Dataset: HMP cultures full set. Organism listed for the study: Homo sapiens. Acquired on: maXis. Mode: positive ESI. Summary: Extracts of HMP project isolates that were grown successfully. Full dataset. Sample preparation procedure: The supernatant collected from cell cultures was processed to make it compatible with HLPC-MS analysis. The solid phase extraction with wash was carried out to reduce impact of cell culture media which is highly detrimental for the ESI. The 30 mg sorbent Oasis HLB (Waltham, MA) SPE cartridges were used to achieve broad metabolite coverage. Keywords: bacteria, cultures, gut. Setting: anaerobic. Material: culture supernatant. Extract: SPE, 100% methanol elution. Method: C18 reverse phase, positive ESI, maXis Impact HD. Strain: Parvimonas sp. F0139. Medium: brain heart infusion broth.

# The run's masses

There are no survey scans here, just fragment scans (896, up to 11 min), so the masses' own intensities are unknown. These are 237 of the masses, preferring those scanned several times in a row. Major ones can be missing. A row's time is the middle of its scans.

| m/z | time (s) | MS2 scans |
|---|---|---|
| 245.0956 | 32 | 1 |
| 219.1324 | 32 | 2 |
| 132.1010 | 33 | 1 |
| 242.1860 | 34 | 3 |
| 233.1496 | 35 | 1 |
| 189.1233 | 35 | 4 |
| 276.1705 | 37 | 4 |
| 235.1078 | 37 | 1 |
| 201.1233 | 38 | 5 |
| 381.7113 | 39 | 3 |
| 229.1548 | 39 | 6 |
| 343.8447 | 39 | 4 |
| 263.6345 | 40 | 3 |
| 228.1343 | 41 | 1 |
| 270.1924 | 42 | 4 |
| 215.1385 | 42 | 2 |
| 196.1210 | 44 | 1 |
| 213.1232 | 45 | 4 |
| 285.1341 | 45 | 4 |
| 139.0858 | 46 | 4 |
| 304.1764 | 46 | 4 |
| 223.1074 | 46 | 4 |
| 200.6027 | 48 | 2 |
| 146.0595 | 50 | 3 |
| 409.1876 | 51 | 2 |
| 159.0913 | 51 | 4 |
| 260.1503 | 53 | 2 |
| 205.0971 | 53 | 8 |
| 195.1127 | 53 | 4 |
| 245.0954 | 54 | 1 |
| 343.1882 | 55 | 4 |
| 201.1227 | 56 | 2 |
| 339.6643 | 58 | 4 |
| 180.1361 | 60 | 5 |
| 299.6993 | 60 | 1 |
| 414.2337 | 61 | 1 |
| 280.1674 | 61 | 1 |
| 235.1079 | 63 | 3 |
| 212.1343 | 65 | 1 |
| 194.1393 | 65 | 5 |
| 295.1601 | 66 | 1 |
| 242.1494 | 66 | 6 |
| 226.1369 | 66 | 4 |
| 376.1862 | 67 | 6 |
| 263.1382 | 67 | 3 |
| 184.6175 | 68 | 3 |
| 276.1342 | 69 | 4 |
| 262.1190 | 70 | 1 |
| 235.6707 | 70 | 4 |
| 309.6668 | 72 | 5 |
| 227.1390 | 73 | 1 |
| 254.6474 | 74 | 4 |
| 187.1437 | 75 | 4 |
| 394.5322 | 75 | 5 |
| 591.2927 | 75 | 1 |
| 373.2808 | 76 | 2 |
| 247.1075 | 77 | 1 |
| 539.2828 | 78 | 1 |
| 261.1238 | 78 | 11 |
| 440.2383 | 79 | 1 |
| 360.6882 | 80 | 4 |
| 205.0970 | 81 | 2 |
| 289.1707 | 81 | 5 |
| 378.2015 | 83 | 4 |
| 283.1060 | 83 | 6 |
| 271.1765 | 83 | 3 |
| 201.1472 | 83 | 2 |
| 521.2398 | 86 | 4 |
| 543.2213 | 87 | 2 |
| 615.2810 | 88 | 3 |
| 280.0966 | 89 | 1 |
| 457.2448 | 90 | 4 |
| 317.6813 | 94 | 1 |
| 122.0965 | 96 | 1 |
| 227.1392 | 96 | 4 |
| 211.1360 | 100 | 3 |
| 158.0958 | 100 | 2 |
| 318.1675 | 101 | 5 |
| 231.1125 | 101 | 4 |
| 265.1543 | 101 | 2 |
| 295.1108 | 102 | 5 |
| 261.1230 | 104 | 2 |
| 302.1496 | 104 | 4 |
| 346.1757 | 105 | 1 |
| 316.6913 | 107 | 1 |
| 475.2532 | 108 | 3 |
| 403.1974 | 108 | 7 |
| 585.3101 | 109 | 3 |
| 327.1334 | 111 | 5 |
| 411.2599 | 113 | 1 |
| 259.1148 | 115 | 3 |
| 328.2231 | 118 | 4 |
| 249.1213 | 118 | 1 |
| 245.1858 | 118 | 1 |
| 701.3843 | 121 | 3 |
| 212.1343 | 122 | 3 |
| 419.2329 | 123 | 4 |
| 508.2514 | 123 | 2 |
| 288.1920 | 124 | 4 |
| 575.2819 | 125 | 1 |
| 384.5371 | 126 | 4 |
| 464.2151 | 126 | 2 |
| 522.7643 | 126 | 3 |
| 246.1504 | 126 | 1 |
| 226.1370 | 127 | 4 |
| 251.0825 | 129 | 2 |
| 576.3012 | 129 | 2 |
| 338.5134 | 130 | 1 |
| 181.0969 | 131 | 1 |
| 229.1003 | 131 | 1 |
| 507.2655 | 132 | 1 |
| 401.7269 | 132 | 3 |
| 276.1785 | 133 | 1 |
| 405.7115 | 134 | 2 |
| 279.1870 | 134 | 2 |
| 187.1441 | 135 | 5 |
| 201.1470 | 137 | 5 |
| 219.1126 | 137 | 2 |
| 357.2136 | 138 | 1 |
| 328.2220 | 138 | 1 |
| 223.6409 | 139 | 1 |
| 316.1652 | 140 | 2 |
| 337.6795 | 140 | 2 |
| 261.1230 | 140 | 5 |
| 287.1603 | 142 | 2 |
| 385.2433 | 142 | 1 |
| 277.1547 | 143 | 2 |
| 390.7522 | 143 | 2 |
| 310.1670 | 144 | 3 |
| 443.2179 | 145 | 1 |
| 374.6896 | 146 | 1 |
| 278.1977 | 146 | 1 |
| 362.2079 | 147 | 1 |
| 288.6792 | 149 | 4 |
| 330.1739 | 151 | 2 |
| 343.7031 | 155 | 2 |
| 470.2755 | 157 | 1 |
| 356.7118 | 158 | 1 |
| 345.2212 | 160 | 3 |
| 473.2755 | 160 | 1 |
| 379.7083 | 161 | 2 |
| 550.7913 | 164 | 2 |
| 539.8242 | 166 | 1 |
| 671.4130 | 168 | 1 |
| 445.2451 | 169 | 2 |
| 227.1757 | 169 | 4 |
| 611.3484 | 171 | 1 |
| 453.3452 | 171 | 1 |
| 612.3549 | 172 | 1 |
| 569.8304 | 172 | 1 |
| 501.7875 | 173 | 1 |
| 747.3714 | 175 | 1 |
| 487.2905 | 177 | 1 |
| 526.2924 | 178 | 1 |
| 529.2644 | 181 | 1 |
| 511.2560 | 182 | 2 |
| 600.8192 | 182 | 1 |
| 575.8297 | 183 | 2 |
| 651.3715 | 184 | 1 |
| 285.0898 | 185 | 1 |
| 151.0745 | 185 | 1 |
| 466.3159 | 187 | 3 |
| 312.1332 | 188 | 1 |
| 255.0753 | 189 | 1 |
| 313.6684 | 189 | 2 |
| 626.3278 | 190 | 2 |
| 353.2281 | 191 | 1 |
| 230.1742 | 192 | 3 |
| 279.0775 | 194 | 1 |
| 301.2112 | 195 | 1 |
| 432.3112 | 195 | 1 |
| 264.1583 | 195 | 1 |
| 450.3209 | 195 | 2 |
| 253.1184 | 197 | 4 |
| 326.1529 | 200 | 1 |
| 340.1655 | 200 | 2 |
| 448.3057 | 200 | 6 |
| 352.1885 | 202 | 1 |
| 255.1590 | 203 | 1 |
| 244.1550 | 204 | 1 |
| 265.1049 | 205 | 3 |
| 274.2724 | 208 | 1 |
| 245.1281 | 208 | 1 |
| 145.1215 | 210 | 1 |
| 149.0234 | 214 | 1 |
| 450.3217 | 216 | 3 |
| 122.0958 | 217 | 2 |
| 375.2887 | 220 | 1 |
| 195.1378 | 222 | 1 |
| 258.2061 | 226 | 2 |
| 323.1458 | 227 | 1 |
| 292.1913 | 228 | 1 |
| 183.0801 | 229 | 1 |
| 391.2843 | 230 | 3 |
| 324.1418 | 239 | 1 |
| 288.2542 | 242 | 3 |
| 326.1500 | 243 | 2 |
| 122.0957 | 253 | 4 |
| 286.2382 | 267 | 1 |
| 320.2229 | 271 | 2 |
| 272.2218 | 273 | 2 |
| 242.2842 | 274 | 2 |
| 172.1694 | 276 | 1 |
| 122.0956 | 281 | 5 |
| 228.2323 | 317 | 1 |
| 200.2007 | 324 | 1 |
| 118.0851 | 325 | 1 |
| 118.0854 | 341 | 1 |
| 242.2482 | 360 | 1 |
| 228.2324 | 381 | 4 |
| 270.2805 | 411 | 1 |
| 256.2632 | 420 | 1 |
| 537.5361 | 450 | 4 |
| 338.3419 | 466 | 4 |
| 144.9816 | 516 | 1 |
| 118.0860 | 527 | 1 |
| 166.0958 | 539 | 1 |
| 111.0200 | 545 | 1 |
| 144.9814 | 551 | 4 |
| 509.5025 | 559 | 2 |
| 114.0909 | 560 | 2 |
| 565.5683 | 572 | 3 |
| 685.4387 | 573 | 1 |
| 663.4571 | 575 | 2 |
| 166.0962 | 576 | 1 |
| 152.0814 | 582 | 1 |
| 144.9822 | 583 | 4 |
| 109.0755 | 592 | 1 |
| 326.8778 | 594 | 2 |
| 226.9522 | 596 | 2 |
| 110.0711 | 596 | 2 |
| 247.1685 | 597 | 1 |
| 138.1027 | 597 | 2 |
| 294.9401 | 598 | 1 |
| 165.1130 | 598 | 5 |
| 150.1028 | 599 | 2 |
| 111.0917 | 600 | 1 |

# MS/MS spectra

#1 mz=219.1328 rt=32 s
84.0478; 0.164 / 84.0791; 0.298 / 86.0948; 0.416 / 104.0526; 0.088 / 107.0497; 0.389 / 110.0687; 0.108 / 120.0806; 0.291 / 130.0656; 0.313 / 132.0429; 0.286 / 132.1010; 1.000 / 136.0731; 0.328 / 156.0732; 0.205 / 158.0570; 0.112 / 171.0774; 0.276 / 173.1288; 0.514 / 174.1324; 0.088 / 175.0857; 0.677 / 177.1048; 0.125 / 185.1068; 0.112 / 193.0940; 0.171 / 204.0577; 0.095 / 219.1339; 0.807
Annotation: Tentatively Serylleucine, CC(C)CC(NC(=O)C(N)CO)C(=O)O or a related isomer (C9H18N2O4, [M+H]+). Class: Carboxylic acids and derivatives.
Chance of each structure for C9H18N2O4 [M+H]+:
Serylleucine, CC(C)CC(NC(=O)C(N)CO)C(=O)O: 0.23
Ser-Ile, CCC(C)C(NC(=O)C(N)CO)C(=O)O: 0.05
not listed: 0.72
Peak formulas, by exact mass:
107.0497 = C7H7O+
130.0656 = C9H8N+
132.1010 = C6H14NO2+ (C3H5NO2 lost)
173.1288 = C8H17N2O2+ (CH2O2 lost)
219.1339 = C9H19N2O4+ precursor

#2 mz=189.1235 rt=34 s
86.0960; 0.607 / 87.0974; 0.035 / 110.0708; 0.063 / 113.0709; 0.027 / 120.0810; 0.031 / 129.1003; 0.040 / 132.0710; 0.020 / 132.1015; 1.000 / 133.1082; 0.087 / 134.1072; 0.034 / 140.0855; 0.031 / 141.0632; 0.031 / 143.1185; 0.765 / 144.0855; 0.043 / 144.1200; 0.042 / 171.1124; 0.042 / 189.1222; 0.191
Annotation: Gly-Leu, C8H16N2O3, [M+H]+, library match (level 2). SMILES CC(C)CC(NC(=O)CN)C(=O)O Regioisomers cannot be ruled out by MS2. Class: Carboxylic acids and derivatives.
Peak formulas, by exact mass:
86.0960 = C5H12N+ (C3H5NO3 lost)
132.1015 = C6H14NO2+ (C2H3NO lost)
171.1124 = C8H15N2O2+ (H2O lost)
189.1222 = C8H17N2O3+ precursor

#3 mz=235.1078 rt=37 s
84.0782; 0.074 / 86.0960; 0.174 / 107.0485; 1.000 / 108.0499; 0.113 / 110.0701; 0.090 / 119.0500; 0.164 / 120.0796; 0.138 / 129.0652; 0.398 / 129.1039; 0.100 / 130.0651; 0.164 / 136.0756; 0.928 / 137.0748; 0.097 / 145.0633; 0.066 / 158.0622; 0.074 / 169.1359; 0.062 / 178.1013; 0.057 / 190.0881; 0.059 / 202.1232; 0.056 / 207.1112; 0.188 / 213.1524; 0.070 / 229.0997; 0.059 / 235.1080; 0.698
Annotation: Tentatively cyclo(L-Tyr-Ala), CC1NC(=O)C(Cc2ccc(O)cc2)NC1=O or a related isomer (C12H14N2O3, [M+H]+). Class: Carboxylic acids and derivatives.
Peak formulas, by exact mass:
107.0485 = C7H7O+ (C5H8N2O2 lost)
129.0652 = C5H9N2O2+ (C7H6O lost)
130.0651 = C9H8N+ (C3H7NO3 lost)
136.0756 = C8H10NO+ (C4H5NO2 lost)
145.0633 = C10H9O+ (C2H6N2O2 lost)
207.1112 = C11H15N2O2+ (CO lost)
235.1080 = C12H15N2O3+ precursor

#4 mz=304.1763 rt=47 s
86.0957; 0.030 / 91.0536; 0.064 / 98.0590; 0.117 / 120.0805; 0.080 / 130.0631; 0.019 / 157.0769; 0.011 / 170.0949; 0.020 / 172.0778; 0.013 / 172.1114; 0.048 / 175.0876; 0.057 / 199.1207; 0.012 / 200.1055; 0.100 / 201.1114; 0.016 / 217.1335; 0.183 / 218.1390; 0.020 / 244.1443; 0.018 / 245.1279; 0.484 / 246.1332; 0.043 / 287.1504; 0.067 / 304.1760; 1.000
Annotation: [M+H]+ of C15H21N5O2; probably N=C(N)NCCCC1NC(=O)C(Cc2ccccc2)NC1=O or a near isomer. Class: Carboxylic acids and derivatives.
Peak formulas, by exact mass:
86.0957 = C5H12N+
91.0536 = C7H7+
98.0590 = C5H8NO+
170.0949 = C12H12N+ (C3H10N4O2 lost)
172.1114 = C12H14N+ (C3H8N4O2 lost)
200.1055 = C13H14NO+ (C2H8N4O lost)
217.1335 = C13H17N2O+ (C2H5N3O lost)
245.1279 = C14H17N2O2+ (CH5N3 lost)
287.1504 = C15H19N4O2+ (NH3 lost)
304.1760 = C15H22N5O2+ precursor

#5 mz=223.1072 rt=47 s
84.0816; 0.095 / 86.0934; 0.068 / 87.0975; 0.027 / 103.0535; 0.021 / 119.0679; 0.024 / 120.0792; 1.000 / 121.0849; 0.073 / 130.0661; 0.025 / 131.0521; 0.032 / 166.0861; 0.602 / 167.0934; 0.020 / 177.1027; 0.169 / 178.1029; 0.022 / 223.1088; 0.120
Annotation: C11H14N2O3, seen as [M+H]+. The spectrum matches Glycyl-L-phenylalanine, NCC(=O)NC(Cc1ccccc1)C(=O)O (MSI level 2). Class: Organic acids and derivatives / Carboxylic acids and derivatives.
Peak formulas, by exact mass:
103.0535 = C8H7+ (C3H8N2O3 lost)
166.0861 = C9H12NO2+ (piece *NC(Cc1ccccc1)C(=O)O)
177.1027 = C10H13N2O+ (CH2O2 lost)
223.1088 = C11H15N2O3+ precursor

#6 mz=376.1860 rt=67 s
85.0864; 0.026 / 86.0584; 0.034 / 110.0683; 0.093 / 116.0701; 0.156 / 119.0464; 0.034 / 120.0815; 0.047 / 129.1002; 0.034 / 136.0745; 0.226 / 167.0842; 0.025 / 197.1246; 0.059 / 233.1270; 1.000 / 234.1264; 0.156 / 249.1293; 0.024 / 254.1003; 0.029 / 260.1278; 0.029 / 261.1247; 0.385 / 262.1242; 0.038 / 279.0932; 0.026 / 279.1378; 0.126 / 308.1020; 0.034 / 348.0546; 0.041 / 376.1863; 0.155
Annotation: [M+H]+ of C19H25N3O5; probably Pro-Tyr-Pro, O=C(NC(Cc1ccc(O)cc1)C(=O)N1CCCC1C(=O)O)C1CCCN1 or a near isomer.
Peak formulas, by exact mass:
116.0701 = C5H10NO2+
136.0745 = C8H10NO+
233.1270 = C13H17N2O2+ (C6H9NO3 lost)
234.1264 = C17H16N+
261.1247 = C17H15N3+•
376.1863 = C19H26N3O5+ precursor

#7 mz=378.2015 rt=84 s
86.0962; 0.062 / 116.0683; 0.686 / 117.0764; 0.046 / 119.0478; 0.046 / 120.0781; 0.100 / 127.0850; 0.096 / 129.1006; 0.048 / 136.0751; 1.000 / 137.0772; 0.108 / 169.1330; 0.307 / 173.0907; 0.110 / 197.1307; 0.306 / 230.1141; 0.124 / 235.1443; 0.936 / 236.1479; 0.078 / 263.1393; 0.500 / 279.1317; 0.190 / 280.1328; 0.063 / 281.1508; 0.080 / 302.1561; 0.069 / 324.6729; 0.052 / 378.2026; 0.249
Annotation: Tentatively Tyr-Val-Pro, CC(C)C(NC(=O)C(N)Cc1ccc(O)cc1)C(=O)N1CCCC1C(=O)O or a related isomer (C19H27N3O5, [M+H]+). Class: Carboxylic acids and derivatives.
Peak formulas, by exact mass:
86.0962 = C5H12N+
136.0751 = C8H10NO+
169.1330 = C9H17N2O+
173.0907 = C7H13N2O3+
197.1307 = C15H17+ (C4H11N3O5 lost)
235.1443 = C13H19N2O2+ (C6H9NO3 lost)
263.1393 = C14H19N2O3+ (C5H9NO2 lost)
279.1317 = C14H19N2O4+ (C5H9NO lost)
378.2026 = C19H28N3O5+ precursor

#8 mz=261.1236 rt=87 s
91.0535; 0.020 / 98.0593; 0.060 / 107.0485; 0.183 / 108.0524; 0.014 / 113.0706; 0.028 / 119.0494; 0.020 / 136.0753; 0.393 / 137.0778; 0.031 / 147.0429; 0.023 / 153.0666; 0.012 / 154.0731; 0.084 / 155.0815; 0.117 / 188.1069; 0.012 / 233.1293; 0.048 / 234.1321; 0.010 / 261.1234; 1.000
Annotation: [M+H]+, C14H16N2O3, O=C1C(Cc2ccc(O)cc2)N=C(O)C2CCCN12, cyclo(tyrosyl-prolyl) [level 2]. Belongs to Carboxylic acids and derivatives.
Peak formulas, by exact mass:
91.0535 = C7H7+ benzyl/tropylium
98.0593 = C5H8NO+ (C9H9NO2 lost)
107.0485 = C7H7O+ hydroxybenzyl
113.0706 = C5H9N2O+ (C9H8O2 lost)
119.0494 = C8H7O+ (C6H10N2O2 lost)
136.0753 = C8H10NO+ tyrosine immonium
147.0429 = C9H7O2+ (C5H10N2O lost)
154.0731 = C7H10N2O2+•
155.0815 = C7H11N2O2+ (piece *C1N=C(O)C2CCCN2C1=O)
188.1069 = C12H14NO+ (C2H3NO2 lost)
261.1234 = C14H17N2O3+ precursor

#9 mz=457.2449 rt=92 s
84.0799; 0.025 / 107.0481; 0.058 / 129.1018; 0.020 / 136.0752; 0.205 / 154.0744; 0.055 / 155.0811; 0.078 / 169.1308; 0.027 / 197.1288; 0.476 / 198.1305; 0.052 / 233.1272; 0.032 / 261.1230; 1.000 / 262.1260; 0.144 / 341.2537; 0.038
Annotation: Tentatively Mabetailiamide, CC(C)C1NC(=O)C2CCCN2C(=O)C(Cc2ccc(O)cc2)NC(=O)C2CCCN2C1=O or a related isomer (C24H32N4O5, [M+H]+). Class: Carboxylic acids and derivatives.
Peak formulas, by exact mass:
107.0481 = C7H7O+
136.0752 = C8H10NO+
155.0811 = C7H11N2O2+
197.1288 = C10H17N2O2+
261.1230 = C14H17N2O3+ (C10H16N2O2 lost)

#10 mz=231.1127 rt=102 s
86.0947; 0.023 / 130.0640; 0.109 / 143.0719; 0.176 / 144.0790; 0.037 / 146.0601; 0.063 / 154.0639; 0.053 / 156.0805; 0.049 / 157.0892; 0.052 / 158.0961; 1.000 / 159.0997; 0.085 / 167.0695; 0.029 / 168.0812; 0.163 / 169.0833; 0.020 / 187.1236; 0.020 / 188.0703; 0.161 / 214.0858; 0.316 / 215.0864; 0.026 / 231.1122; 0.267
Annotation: [M+H]+ of Tetrahydroharman-3-carboxylic acid (C13H14N2O2); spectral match. CC1NC(C(=O)O)Cc2c1[nH]c1ccccc21. Compound class: Alkaloids and derivatives > Harmala alkaloids.
Peak formulas, by exact mass:
130.0640 = C9H8N+ indolylmethyl (quinolinium)
143.0719 = C10H9N+•
146.0601 = C9H8NO+ (C4H7NO lost)
154.0639 = C11H8N+ (C2H7NO2 lost)
156.0805 = C11H10N+ (C2H5NO2 lost)
158.0961 = C11H12N+ (C2H3NO2 lost)
168.0812 = C12H10N+ (CH5NO2 lost)
187.1236 = C12H15N2+ (CO2 lost)
188.0703 = C11H10NO2+ (C2H5N lost)
214.0858 = C13H12NO2+ (NH3 lost)
231.1122 = C13H15N2O2+ precursor

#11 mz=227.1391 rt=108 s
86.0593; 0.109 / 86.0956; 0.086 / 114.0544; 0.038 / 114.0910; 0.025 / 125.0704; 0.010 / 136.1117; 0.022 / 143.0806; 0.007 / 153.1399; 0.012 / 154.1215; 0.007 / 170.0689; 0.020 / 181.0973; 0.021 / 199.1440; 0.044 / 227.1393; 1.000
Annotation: Putatively cyclo(L-Leu-L-4-Hyp) (C11H18N2O3, [M+H]+): CC(C)CC1NC(=O)C2CC(O)CN2C1=O A positional isomer or stereoisomer could give the same spectrum. (Organic acids and derivatives > Carboxylic acids and derivatives).
Peak formulas, by exact mass:
86.0593 = C4H8NO+ (C7H11NO2 lost)
86.0956 = C5H12N+ (C6H7NO3 lost)
114.0544 = C5H8NO2+ (C6H11NO lost)
114.0910 = C6H12NO+ (C5H7NO2 lost)
136.1117 = C9H14N+ (C2H5NO3 lost)
143.0806 = C6H11N2O2+ (C5H8O lost)
199.1440 = C10H19N2O2+ (CO lost)
227.1393 = C11H19N2O3+ precursor

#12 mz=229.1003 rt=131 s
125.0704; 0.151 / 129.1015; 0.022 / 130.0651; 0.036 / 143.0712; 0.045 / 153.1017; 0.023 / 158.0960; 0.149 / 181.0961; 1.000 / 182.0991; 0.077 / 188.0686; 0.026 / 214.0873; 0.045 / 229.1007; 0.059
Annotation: Tentatively cyclo(methionylpropyl), CSCCC1NC(=O)C2CCCN2C1=O or a related isomer (C10H16N2O2S, [M+H]+).
Peak formulas, by exact mass:
125.0704 = C6H9N2O+ (C4H8OS lost)
181.0961 = C9H13N2O2+ (CH4S lost)
229.1007 = C10H17N2O2S+ precursor

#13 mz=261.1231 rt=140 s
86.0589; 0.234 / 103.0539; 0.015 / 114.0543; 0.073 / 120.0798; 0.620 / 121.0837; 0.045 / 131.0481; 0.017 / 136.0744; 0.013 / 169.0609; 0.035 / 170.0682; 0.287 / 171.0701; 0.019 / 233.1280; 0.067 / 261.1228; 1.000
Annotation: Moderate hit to cyclo(Phe-4-Hyp), c1ccccc1CC1NC(=O)C2CC(O)CN2C1=O; C14H16N2O3 as [M+H]+. The formula is firmer than the structure. Class: Carboxylic acids and derivatives.
Peak formulas, by exact mass:
103.0539 = C8H7+ (C6H10N2O3 lost)
114.0543 = C5H8NO2+ (C9H9NO lost)
131.0481 = C9H7O+ (C5H10N2O2 lost)
170.0682 = C7H10N2O3+•
233.1280 = C13H17N2O2+ (CO lost)
261.1228 = C14H17N2O3+ precursor

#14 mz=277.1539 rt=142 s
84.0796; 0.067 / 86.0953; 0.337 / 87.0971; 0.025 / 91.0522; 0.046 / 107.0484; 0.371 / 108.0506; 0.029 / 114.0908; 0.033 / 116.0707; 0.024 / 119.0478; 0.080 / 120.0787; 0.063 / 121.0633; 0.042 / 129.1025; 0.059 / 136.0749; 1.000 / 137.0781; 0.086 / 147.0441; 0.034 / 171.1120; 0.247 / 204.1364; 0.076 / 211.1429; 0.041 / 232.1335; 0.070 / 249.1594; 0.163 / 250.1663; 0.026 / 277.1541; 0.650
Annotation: Formula C15H20N2O3, ion [M+H]+. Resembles Cyclo(Tyr-Leu) (O=C1NC(CC(C)C)C(=O)NC1Cc1ccc(O)cc1) but not peak for peak; possibly an isomer. Belongs to Organic acids and derivatives > Carboxylic acids and derivatives.
Peak formulas, by exact mass:
84.0796 = C5H10N+ (C10H11NO3 lost)
86.0953 = C5H12N+ (C10H9NO3 lost)
107.0484 = C7H7O+ (C8H14N2O2 lost)
114.0908 = C6H12NO+ (C9H9NO2 lost)
119.0478 = C8H7O+ (C7H14N2O2 lost)
136.0749 = C8H10NO+ (C7H11NO2 lost)
147.0441 = C9H7O2+ (C6H14N2O lost)
171.1120 = C8H15N2O2+ (C7H6O lost)
204.1364 = C13H18NO+ (C2H3NO2 lost)
232.1335 = C14H18NO2+ (CH3NO lost)
249.1594 = C14H21N2O2+ (CO lost)
277.1541 = C15H21N2O3+ precursor

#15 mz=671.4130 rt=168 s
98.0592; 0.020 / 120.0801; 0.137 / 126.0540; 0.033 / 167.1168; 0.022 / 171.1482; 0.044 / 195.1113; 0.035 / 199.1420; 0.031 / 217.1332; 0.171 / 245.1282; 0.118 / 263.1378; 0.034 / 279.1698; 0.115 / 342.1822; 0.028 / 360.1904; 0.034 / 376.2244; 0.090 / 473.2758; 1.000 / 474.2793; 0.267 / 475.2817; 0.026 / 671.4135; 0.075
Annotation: Tentatively CC(C)CC(NC(=O)C(Cc1ccccc1)NC(=O)C1CCCN1C(=O)C1CCCN1C(=O)C(NC(=O)C(N)C(C)C)C(C)C)C(=O)O or a related isomer (C35H54N6O7, [M+H]+). Class: Polypeptides.
Peak formulas, by exact mass:
171.1482 = C9H19N2O+
217.1332 = C13H17N2O+
245.1282 = C14H17N2O2+
279.1698 = C15H23N2O3+
473.2758 = C25H37N4O5+ (C10H18N2O2 lost)
671.4135 = C35H55N6O7+ precursor

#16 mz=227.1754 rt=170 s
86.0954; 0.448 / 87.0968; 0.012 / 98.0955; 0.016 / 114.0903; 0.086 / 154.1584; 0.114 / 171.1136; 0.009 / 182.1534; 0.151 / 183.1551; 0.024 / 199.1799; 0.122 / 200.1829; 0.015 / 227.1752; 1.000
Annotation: Tentatively Cyclo(L-leucyl-leucyl), CC(C)CC1NC(=O)C(CC(C)C)NC1=O or a related isomer (C12H22N2O2, [M+H]+). Class: Carboxylic acids and derivatives.
Peak formulas, by exact mass:
86.0954 = C5H12N+ (C7H11NO2 lost)
114.0903 = C6H12NO+ (C6H11NO lost)
154.1584 = C10H20N+ (C2H3NO2 lost)
182.1534 = C11H20NO+ (CH3NO lost)
199.1799 = C11H23N2O+ (CO lost)
227.1752 = C12H23N2O2+ precursor

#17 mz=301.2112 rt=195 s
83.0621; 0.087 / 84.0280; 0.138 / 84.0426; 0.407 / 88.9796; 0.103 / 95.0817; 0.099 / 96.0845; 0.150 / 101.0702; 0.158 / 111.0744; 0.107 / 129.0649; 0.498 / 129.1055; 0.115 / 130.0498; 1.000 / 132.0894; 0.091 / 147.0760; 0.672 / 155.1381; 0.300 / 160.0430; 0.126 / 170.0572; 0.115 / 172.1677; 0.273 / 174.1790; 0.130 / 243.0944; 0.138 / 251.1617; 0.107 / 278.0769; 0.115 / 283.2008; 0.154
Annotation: [M+H]+ of C15H28N2O4; probably Gln-C10:0, CCCCCCCCCC(=O)NC(CCC(N)=O)C(=O)O or a near isomer. Class: Carboxylic acids and derivatives.
Chance of each structure for C15H28N2O4 [M+H]+:
Gln-C10:0, CCCCCCCCCC(=O)NC(CCC(N)=O)C(=O)O: 0.22
not listed: 0.78
Peak formulas, by exact mass:
101.0702 = C4H9N2O+
129.0649 = C5H9N2O2+ (C10H20O2 lost)
130.0498 = C5H8NO3+ (C10H21NO lost)
147.0760 = C5H11N2O3+ (C10H18O lost)
170.0572 = C8H10O4+•
283.2008 = C15H27N2O3+ (H2O lost)

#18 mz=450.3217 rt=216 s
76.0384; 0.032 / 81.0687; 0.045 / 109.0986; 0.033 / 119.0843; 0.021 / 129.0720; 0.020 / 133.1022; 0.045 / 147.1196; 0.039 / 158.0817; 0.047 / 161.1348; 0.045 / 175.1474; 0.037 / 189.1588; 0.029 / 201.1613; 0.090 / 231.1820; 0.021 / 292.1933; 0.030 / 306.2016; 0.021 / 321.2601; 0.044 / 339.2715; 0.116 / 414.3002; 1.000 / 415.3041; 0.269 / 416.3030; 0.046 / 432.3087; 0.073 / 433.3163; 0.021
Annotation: Formula C26H43NO5, ion [M+H]+. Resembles Glycoursodeoxycholic acid (CC(CCC(=O)NCC(=O)O)C1CCC2C3C(O)CC4CC(O)CCC4(C)C3CCC12C) but not peak for peak; possibly an isomer. Could also be glycodeoxycholic acid (CC(CCC(=O)NCC(=O)O)C1CCC2C3CCC4CC(O)CCC4(C)C3CC(O)C12C). (Lipids and lipid-like molecules / Steroids and steroid derivatives).
Peak formulas, by exact mass:
76.0384 = C2H6NO2+
158.0817 = C7H12NO3+
414.3002 = C26H40NO3+ (2 H2O lost)
432.3087 = C26H42NO4+ (H2O lost)

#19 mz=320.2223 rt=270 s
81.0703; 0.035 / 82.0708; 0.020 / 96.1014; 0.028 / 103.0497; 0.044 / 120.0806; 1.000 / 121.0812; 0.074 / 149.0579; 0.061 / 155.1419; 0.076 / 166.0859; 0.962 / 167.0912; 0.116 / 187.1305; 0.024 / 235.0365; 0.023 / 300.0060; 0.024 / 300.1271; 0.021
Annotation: Neutral formula C19H29NO3 ([M+H]+); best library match Phe-C10:0, SMILES CCCCCCCCCC(=O)NC(Cc1ccccc1)C(=O)O.
Peak formulas, by exact mass:
81.0703 = C6H9+
155.1419 = C10H19O+ (piece *C(=O)CCCCCCCCC)
166.0859 = C9H12NO2+ (piece *NC(Cc1ccccc1)C(=O)O)

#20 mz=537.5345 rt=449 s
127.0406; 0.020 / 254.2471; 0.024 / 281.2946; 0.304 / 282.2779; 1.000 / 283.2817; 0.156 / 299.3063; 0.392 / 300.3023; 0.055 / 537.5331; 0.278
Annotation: Tentatively N-[2-(hexadecanoylamino)ethyl]hexadecanamide, CCCCCCCCCCCCCCCC(=O)NCCNC(=O)CCCCCCCCCCCCCCC or a related isomer (C34H68N2O2, [M+H]+). Class: Fatty Acyls.
Peak formulas, by exact mass:
281.2946 = C18H37N2+
282.2779 = C18H36NO+
299.3063 = C18H39N2O+
537.5331 = C34H69N2O2+ precursor

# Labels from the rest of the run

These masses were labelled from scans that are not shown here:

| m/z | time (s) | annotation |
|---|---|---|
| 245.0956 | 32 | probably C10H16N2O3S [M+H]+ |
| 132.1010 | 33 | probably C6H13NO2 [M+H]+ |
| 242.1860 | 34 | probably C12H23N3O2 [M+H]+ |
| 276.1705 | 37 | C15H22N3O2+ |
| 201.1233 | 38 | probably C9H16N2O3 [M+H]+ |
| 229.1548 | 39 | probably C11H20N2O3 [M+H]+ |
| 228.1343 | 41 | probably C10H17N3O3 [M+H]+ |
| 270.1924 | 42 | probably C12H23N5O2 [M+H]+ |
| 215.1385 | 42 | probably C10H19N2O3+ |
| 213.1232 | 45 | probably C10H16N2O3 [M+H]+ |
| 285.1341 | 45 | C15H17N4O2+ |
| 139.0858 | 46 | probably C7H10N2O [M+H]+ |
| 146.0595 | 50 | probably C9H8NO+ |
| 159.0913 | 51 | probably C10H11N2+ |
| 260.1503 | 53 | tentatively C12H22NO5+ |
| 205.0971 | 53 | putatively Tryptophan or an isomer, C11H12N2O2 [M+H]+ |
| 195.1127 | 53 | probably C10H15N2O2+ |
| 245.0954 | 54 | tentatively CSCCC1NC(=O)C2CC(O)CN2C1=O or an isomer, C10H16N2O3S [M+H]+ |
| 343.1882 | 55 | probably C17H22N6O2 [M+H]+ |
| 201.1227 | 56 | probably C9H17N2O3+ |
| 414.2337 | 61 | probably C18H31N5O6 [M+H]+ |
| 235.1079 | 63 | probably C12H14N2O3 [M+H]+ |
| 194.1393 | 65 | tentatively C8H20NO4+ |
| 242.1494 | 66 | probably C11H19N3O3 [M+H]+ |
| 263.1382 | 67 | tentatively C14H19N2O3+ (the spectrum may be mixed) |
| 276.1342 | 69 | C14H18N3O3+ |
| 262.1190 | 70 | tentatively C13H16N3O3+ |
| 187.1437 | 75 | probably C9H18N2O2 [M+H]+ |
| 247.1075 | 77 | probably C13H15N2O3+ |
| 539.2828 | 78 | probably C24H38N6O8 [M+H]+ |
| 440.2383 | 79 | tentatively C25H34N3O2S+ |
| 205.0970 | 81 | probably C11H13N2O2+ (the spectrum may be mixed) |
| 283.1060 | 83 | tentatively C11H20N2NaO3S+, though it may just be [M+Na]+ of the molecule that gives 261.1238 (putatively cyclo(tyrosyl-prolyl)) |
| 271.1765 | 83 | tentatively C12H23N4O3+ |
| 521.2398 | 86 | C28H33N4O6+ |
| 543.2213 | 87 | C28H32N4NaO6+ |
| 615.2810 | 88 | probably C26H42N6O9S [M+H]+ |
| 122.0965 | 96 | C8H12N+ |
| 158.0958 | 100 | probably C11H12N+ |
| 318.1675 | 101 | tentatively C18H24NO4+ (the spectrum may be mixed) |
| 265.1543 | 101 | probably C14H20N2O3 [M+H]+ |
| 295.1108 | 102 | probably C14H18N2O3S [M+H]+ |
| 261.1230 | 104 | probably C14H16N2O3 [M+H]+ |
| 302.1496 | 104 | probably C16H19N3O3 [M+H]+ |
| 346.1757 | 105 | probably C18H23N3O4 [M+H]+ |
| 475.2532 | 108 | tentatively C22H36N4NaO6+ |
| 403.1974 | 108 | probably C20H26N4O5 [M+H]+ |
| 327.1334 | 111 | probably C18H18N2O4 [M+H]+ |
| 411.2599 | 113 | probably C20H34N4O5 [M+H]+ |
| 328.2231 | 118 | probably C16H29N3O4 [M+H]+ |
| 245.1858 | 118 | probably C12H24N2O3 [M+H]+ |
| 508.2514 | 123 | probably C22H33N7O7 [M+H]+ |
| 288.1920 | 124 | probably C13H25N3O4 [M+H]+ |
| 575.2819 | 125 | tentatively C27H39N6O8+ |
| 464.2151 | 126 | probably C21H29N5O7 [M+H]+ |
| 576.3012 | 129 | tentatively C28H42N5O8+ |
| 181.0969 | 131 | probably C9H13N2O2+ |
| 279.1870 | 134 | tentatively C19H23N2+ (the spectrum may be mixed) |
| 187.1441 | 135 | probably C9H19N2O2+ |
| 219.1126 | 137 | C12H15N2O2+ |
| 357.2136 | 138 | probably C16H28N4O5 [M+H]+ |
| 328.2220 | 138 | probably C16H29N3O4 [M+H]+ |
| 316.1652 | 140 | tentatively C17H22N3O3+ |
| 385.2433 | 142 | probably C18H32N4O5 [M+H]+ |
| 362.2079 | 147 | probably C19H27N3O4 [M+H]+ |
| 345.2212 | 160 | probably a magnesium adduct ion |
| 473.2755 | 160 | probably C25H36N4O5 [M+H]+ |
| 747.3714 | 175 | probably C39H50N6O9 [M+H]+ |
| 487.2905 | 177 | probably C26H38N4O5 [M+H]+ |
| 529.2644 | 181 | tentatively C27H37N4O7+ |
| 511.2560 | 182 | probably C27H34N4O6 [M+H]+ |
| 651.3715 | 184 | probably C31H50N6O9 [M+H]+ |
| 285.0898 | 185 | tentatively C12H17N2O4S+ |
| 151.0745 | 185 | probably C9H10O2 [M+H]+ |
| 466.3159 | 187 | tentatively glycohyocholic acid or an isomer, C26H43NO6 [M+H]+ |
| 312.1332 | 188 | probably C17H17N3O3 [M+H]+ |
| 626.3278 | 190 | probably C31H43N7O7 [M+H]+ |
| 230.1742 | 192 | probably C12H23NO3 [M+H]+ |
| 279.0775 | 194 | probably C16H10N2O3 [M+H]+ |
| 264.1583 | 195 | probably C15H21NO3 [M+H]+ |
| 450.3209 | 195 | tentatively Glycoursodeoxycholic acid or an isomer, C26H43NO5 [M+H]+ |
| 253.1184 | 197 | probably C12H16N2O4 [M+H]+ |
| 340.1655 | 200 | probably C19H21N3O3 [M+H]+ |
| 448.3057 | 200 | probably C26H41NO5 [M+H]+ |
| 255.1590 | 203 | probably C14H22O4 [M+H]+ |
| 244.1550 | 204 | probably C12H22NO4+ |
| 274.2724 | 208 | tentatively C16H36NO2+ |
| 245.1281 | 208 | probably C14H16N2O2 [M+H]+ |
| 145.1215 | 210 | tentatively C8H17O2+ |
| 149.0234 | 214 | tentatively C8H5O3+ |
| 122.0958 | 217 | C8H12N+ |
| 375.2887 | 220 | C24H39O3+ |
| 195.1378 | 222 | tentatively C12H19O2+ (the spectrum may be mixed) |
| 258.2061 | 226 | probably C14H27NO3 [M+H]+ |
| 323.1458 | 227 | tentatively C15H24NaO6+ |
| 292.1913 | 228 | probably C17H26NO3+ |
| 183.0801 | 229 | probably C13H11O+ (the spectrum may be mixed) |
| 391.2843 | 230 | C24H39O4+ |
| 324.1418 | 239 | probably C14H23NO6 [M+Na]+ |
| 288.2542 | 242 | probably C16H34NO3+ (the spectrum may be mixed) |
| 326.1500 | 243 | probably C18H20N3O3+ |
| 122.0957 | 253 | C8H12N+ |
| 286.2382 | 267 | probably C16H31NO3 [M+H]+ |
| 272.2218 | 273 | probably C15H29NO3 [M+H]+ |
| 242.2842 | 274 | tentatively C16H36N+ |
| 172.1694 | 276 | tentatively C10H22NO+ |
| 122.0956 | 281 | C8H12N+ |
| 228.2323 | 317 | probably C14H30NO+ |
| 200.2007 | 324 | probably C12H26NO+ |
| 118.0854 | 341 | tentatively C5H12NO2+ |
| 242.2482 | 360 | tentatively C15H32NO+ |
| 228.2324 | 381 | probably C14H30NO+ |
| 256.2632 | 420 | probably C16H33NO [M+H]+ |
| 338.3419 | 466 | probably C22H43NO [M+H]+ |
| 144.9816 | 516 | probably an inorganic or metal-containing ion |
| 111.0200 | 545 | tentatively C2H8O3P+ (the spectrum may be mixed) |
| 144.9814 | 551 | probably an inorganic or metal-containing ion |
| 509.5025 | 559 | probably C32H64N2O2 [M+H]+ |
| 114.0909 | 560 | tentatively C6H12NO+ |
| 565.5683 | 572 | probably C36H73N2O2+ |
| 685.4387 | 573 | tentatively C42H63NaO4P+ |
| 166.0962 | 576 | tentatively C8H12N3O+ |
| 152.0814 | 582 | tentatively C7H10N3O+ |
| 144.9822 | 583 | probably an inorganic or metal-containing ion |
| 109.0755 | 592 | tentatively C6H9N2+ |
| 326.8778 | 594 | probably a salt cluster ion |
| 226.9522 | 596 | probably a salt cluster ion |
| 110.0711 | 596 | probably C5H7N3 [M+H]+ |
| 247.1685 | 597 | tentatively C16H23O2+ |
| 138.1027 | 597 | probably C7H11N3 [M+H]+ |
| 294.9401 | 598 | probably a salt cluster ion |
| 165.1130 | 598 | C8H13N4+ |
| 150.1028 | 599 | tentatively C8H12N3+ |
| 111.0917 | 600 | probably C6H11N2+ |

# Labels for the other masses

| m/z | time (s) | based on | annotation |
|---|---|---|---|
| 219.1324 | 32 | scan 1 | tentatively Serylleucine or an isomer, C9H18N2O4 [M+H]+ |
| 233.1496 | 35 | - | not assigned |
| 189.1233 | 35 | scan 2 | putatively Gly-Leu or an isomer, C8H16N2O3 [M+H]+ |
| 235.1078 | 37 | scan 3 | tentatively cyclo(L-Tyr-Ala) or an isomer, C12H14N2O3 [M+H]+ |
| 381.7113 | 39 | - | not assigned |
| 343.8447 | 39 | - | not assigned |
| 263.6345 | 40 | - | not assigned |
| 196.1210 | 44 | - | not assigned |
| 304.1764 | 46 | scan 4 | likely N=C(N)NCCCC1NC(=O)C(Cc2ccccc2)NC1=O or an isomer, C15H21N5O2 [M+H]+ |
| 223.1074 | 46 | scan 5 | putatively Glycyl-L-phenylalanine, C11H14N2O3 [M+H]+ |
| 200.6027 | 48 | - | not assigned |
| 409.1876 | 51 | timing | probably [2M+H]+ of the molecule that gives 205.0971 (putatively Tryptophan or an isomer) |
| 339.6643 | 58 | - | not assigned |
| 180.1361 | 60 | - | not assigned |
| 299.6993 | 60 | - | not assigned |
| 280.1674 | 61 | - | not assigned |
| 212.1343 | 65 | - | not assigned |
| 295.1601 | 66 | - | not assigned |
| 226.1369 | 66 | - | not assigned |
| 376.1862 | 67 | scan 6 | likely Pro-Tyr-Pro or an isomer, C19H25N3O5 [M+H]+ |
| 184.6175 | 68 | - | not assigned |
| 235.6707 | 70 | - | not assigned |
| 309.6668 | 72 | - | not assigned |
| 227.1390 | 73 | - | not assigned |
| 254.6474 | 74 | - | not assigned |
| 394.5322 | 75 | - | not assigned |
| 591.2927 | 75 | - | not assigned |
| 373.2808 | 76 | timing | probably [2M+H]+ of the molecule that gives 187.1437 (C9H18N2O2) |
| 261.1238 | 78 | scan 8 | putatively cyclo(tyrosyl-prolyl), C14H16N2O3 [M+H]+ |
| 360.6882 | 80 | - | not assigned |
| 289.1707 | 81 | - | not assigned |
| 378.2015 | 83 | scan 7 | tentatively Tyr-Val-Pro or an isomer, C19H27N3O5 [M+H]+ |
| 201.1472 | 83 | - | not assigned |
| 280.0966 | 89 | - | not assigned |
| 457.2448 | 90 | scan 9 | tentatively Mabetailiamide or an isomer, C24H32N4O5 [M+H]+ |
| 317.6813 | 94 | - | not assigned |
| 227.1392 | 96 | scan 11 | putatively cyclo(L-Leu-L-4-Hyp) or an isomer, C11H18N2O3 [M+H]+ |
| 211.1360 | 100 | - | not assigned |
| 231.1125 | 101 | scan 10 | putatively Tetrahydroharman-3-carboxylic acid, C13H14N2O2 [M+H]+ |
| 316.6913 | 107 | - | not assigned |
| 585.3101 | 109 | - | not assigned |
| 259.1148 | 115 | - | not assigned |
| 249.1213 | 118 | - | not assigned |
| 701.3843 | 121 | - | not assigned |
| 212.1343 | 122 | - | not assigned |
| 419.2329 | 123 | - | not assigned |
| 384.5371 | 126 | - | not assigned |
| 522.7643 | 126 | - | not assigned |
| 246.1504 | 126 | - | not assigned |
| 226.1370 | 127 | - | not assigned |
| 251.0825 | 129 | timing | probably [M+Na]+ of the molecule that gives 229.1003 (tentatively cyclo(methionylpropyl) or an isomer) |
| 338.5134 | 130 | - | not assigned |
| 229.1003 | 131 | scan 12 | tentatively cyclo(methionylpropyl) or an isomer, C10H16N2O2S [M+H]+ |
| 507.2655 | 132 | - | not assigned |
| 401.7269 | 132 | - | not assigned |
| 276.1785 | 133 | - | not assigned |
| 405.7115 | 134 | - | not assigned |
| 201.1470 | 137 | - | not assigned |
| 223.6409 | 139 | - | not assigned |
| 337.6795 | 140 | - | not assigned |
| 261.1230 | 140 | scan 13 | tentatively cyclo(Phe-4-Hyp) or an isomer, C14H16N2O3 [M+H]+ |
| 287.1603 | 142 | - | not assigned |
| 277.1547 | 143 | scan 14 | tentatively Cyclo(Tyr-Leu) or an isomer, C15H20N2O3 [M+H]+ |
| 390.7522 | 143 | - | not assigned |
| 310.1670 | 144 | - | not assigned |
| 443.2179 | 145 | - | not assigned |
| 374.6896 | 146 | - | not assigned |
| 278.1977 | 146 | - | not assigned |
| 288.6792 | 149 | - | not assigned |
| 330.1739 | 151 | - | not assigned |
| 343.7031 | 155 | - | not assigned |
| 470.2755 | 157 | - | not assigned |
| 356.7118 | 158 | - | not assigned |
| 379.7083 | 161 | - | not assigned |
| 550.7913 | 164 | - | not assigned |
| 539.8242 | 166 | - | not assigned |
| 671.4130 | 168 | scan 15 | tentatively CC(C)CC(NC(=O)C(Cc1ccccc1)NC(=O)C1CCCN1C(=O)C1CCCN1C(=O)C(NC(=O)C(N)C(C)C)C(C)C)C(=O)O or an isomer, C35H54N6O7 [M+H]+ |
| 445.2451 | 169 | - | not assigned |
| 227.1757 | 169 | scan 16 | tentatively Cyclo(L-leucyl-leucyl) or an isomer, C12H22N2O2 [M+H]+ |
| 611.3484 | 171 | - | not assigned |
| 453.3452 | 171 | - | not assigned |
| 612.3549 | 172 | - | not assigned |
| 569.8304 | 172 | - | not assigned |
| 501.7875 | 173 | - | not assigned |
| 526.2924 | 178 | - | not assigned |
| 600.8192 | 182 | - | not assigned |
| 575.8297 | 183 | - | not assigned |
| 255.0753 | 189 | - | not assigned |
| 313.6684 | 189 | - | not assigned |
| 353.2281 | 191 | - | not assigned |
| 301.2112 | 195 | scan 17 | likely Gln-C10:0 or an isomer, C15H28N2O4 [M+H]+ |
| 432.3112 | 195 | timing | probably [M+H-H2O]+ of the molecule that gives 450.3209 (tentatively Glycoursodeoxycholic acid or an isomer) |
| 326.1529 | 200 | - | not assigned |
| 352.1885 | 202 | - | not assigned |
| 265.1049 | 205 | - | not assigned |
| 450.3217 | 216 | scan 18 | tentatively Glycoursodeoxycholic acid or an isomer, C26H43NO5 [M+H]+ |
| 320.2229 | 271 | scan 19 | putatively Phe-C10:0, C19H29NO3 [M+H]+ |
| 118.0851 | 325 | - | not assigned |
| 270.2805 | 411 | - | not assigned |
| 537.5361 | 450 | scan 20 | tentatively N-[2-(hexadecanoylamino)ethyl]hexadecanamide or an isomer, C34H68N2O2 [M+H]+, usually a lab contaminant |
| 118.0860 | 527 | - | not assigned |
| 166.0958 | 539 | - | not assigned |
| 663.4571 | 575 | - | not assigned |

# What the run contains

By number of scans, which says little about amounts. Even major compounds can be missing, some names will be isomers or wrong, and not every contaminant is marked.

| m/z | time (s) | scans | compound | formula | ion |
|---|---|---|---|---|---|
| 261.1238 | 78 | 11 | putatively cyclo(tyrosyl-prolyl) | C14H16N2O3 | [M+H]+ |
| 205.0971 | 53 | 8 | putatively Tryptophan or an isomer | C11H12N2O2 | [M+H]+ |
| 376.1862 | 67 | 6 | likely Pro-Tyr-Pro or an isomer | C19H25N3O5 | [M+H]+ |
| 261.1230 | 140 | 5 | tentatively cyclo(Phe-4-Hyp) or an isomer | C14H16N2O3 | [M+H]+ |
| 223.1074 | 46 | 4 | putatively Glycyl-L-phenylalanine | C11H14N2O3 | [M+H]+ |
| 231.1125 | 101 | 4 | putatively Tetrahydroharman-3-carboxylic acid | C13H14N2O2 | [M+H]+ |
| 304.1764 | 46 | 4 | likely N=C(N)NCCCC1NC(=O)C(Cc2ccccc2)NC1=O or an isomer | C15H21N5O2 | [M+H]+ |
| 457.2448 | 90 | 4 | tentatively Mabetailiamide or an isomer | C24H32N4O5 | [M+H]+ |
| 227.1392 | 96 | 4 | putatively cyclo(L-Leu-L-4-Hyp) or an isomer | C11H18N2O3 | [M+H]+ |
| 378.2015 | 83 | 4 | tentatively Tyr-Val-Pro or an isomer | C19H27N3O5 | [M+H]+ |
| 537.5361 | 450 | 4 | tentatively N-[2-(hexadecanoylamino)ethyl]hexadecanamide or an isomer, usually a lab contaminant | C34H68N2O2 | [M+H]+ |
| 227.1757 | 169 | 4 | tentatively Cyclo(L-leucyl-leucyl) or an isomer | C12H22N2O2 | [M+H]+ |
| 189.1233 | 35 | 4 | putatively Gly-Leu or an isomer | C8H16N2O3 | [M+H]+ |
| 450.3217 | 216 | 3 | tentatively Glycoursodeoxycholic acid or an isomer | C26H43NO5 | [M+H]+ |
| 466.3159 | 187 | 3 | tentatively glycohyocholic acid or an isomer | C26H43NO6 | [M+H]+ |
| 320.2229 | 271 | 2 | putatively Phe-C10:0 | C19H29NO3 | [M+H]+ |
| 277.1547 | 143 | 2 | tentatively Cyclo(Tyr-Leu) or an isomer | C15H20N2O3 | [M+H]+ |
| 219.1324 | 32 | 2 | tentatively Serylleucine or an isomer | C9H18N2O4 | [M+H]+ |
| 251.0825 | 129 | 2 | tentatively cyclo(methionylpropyl) or an isomer | C10H16N2O2S | probably [M+Na]+ |
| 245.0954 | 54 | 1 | tentatively CSCCC1NC(=O)C2CC(O)CN2C1=O or an isomer | C10H16N2O3S | [M+H]+ |
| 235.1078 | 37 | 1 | tentatively cyclo(L-Tyr-Ala) or an isomer | C12H14N2O3 | [M+H]+ |
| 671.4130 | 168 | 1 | tentatively CC(C)CC(NC(=O)C(Cc1ccccc1)NC(=O)C1CCCN1C(=O)C1CCCN1C(=O)C(NC(=O)C(N)C(C)C)C(C)C)C(=O)O or an isomer | C35H54N6O7 | [M+H]+ |
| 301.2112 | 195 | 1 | likely Gln-C10:0 or an isomer | C15H28N2O4 | [M+H]+ |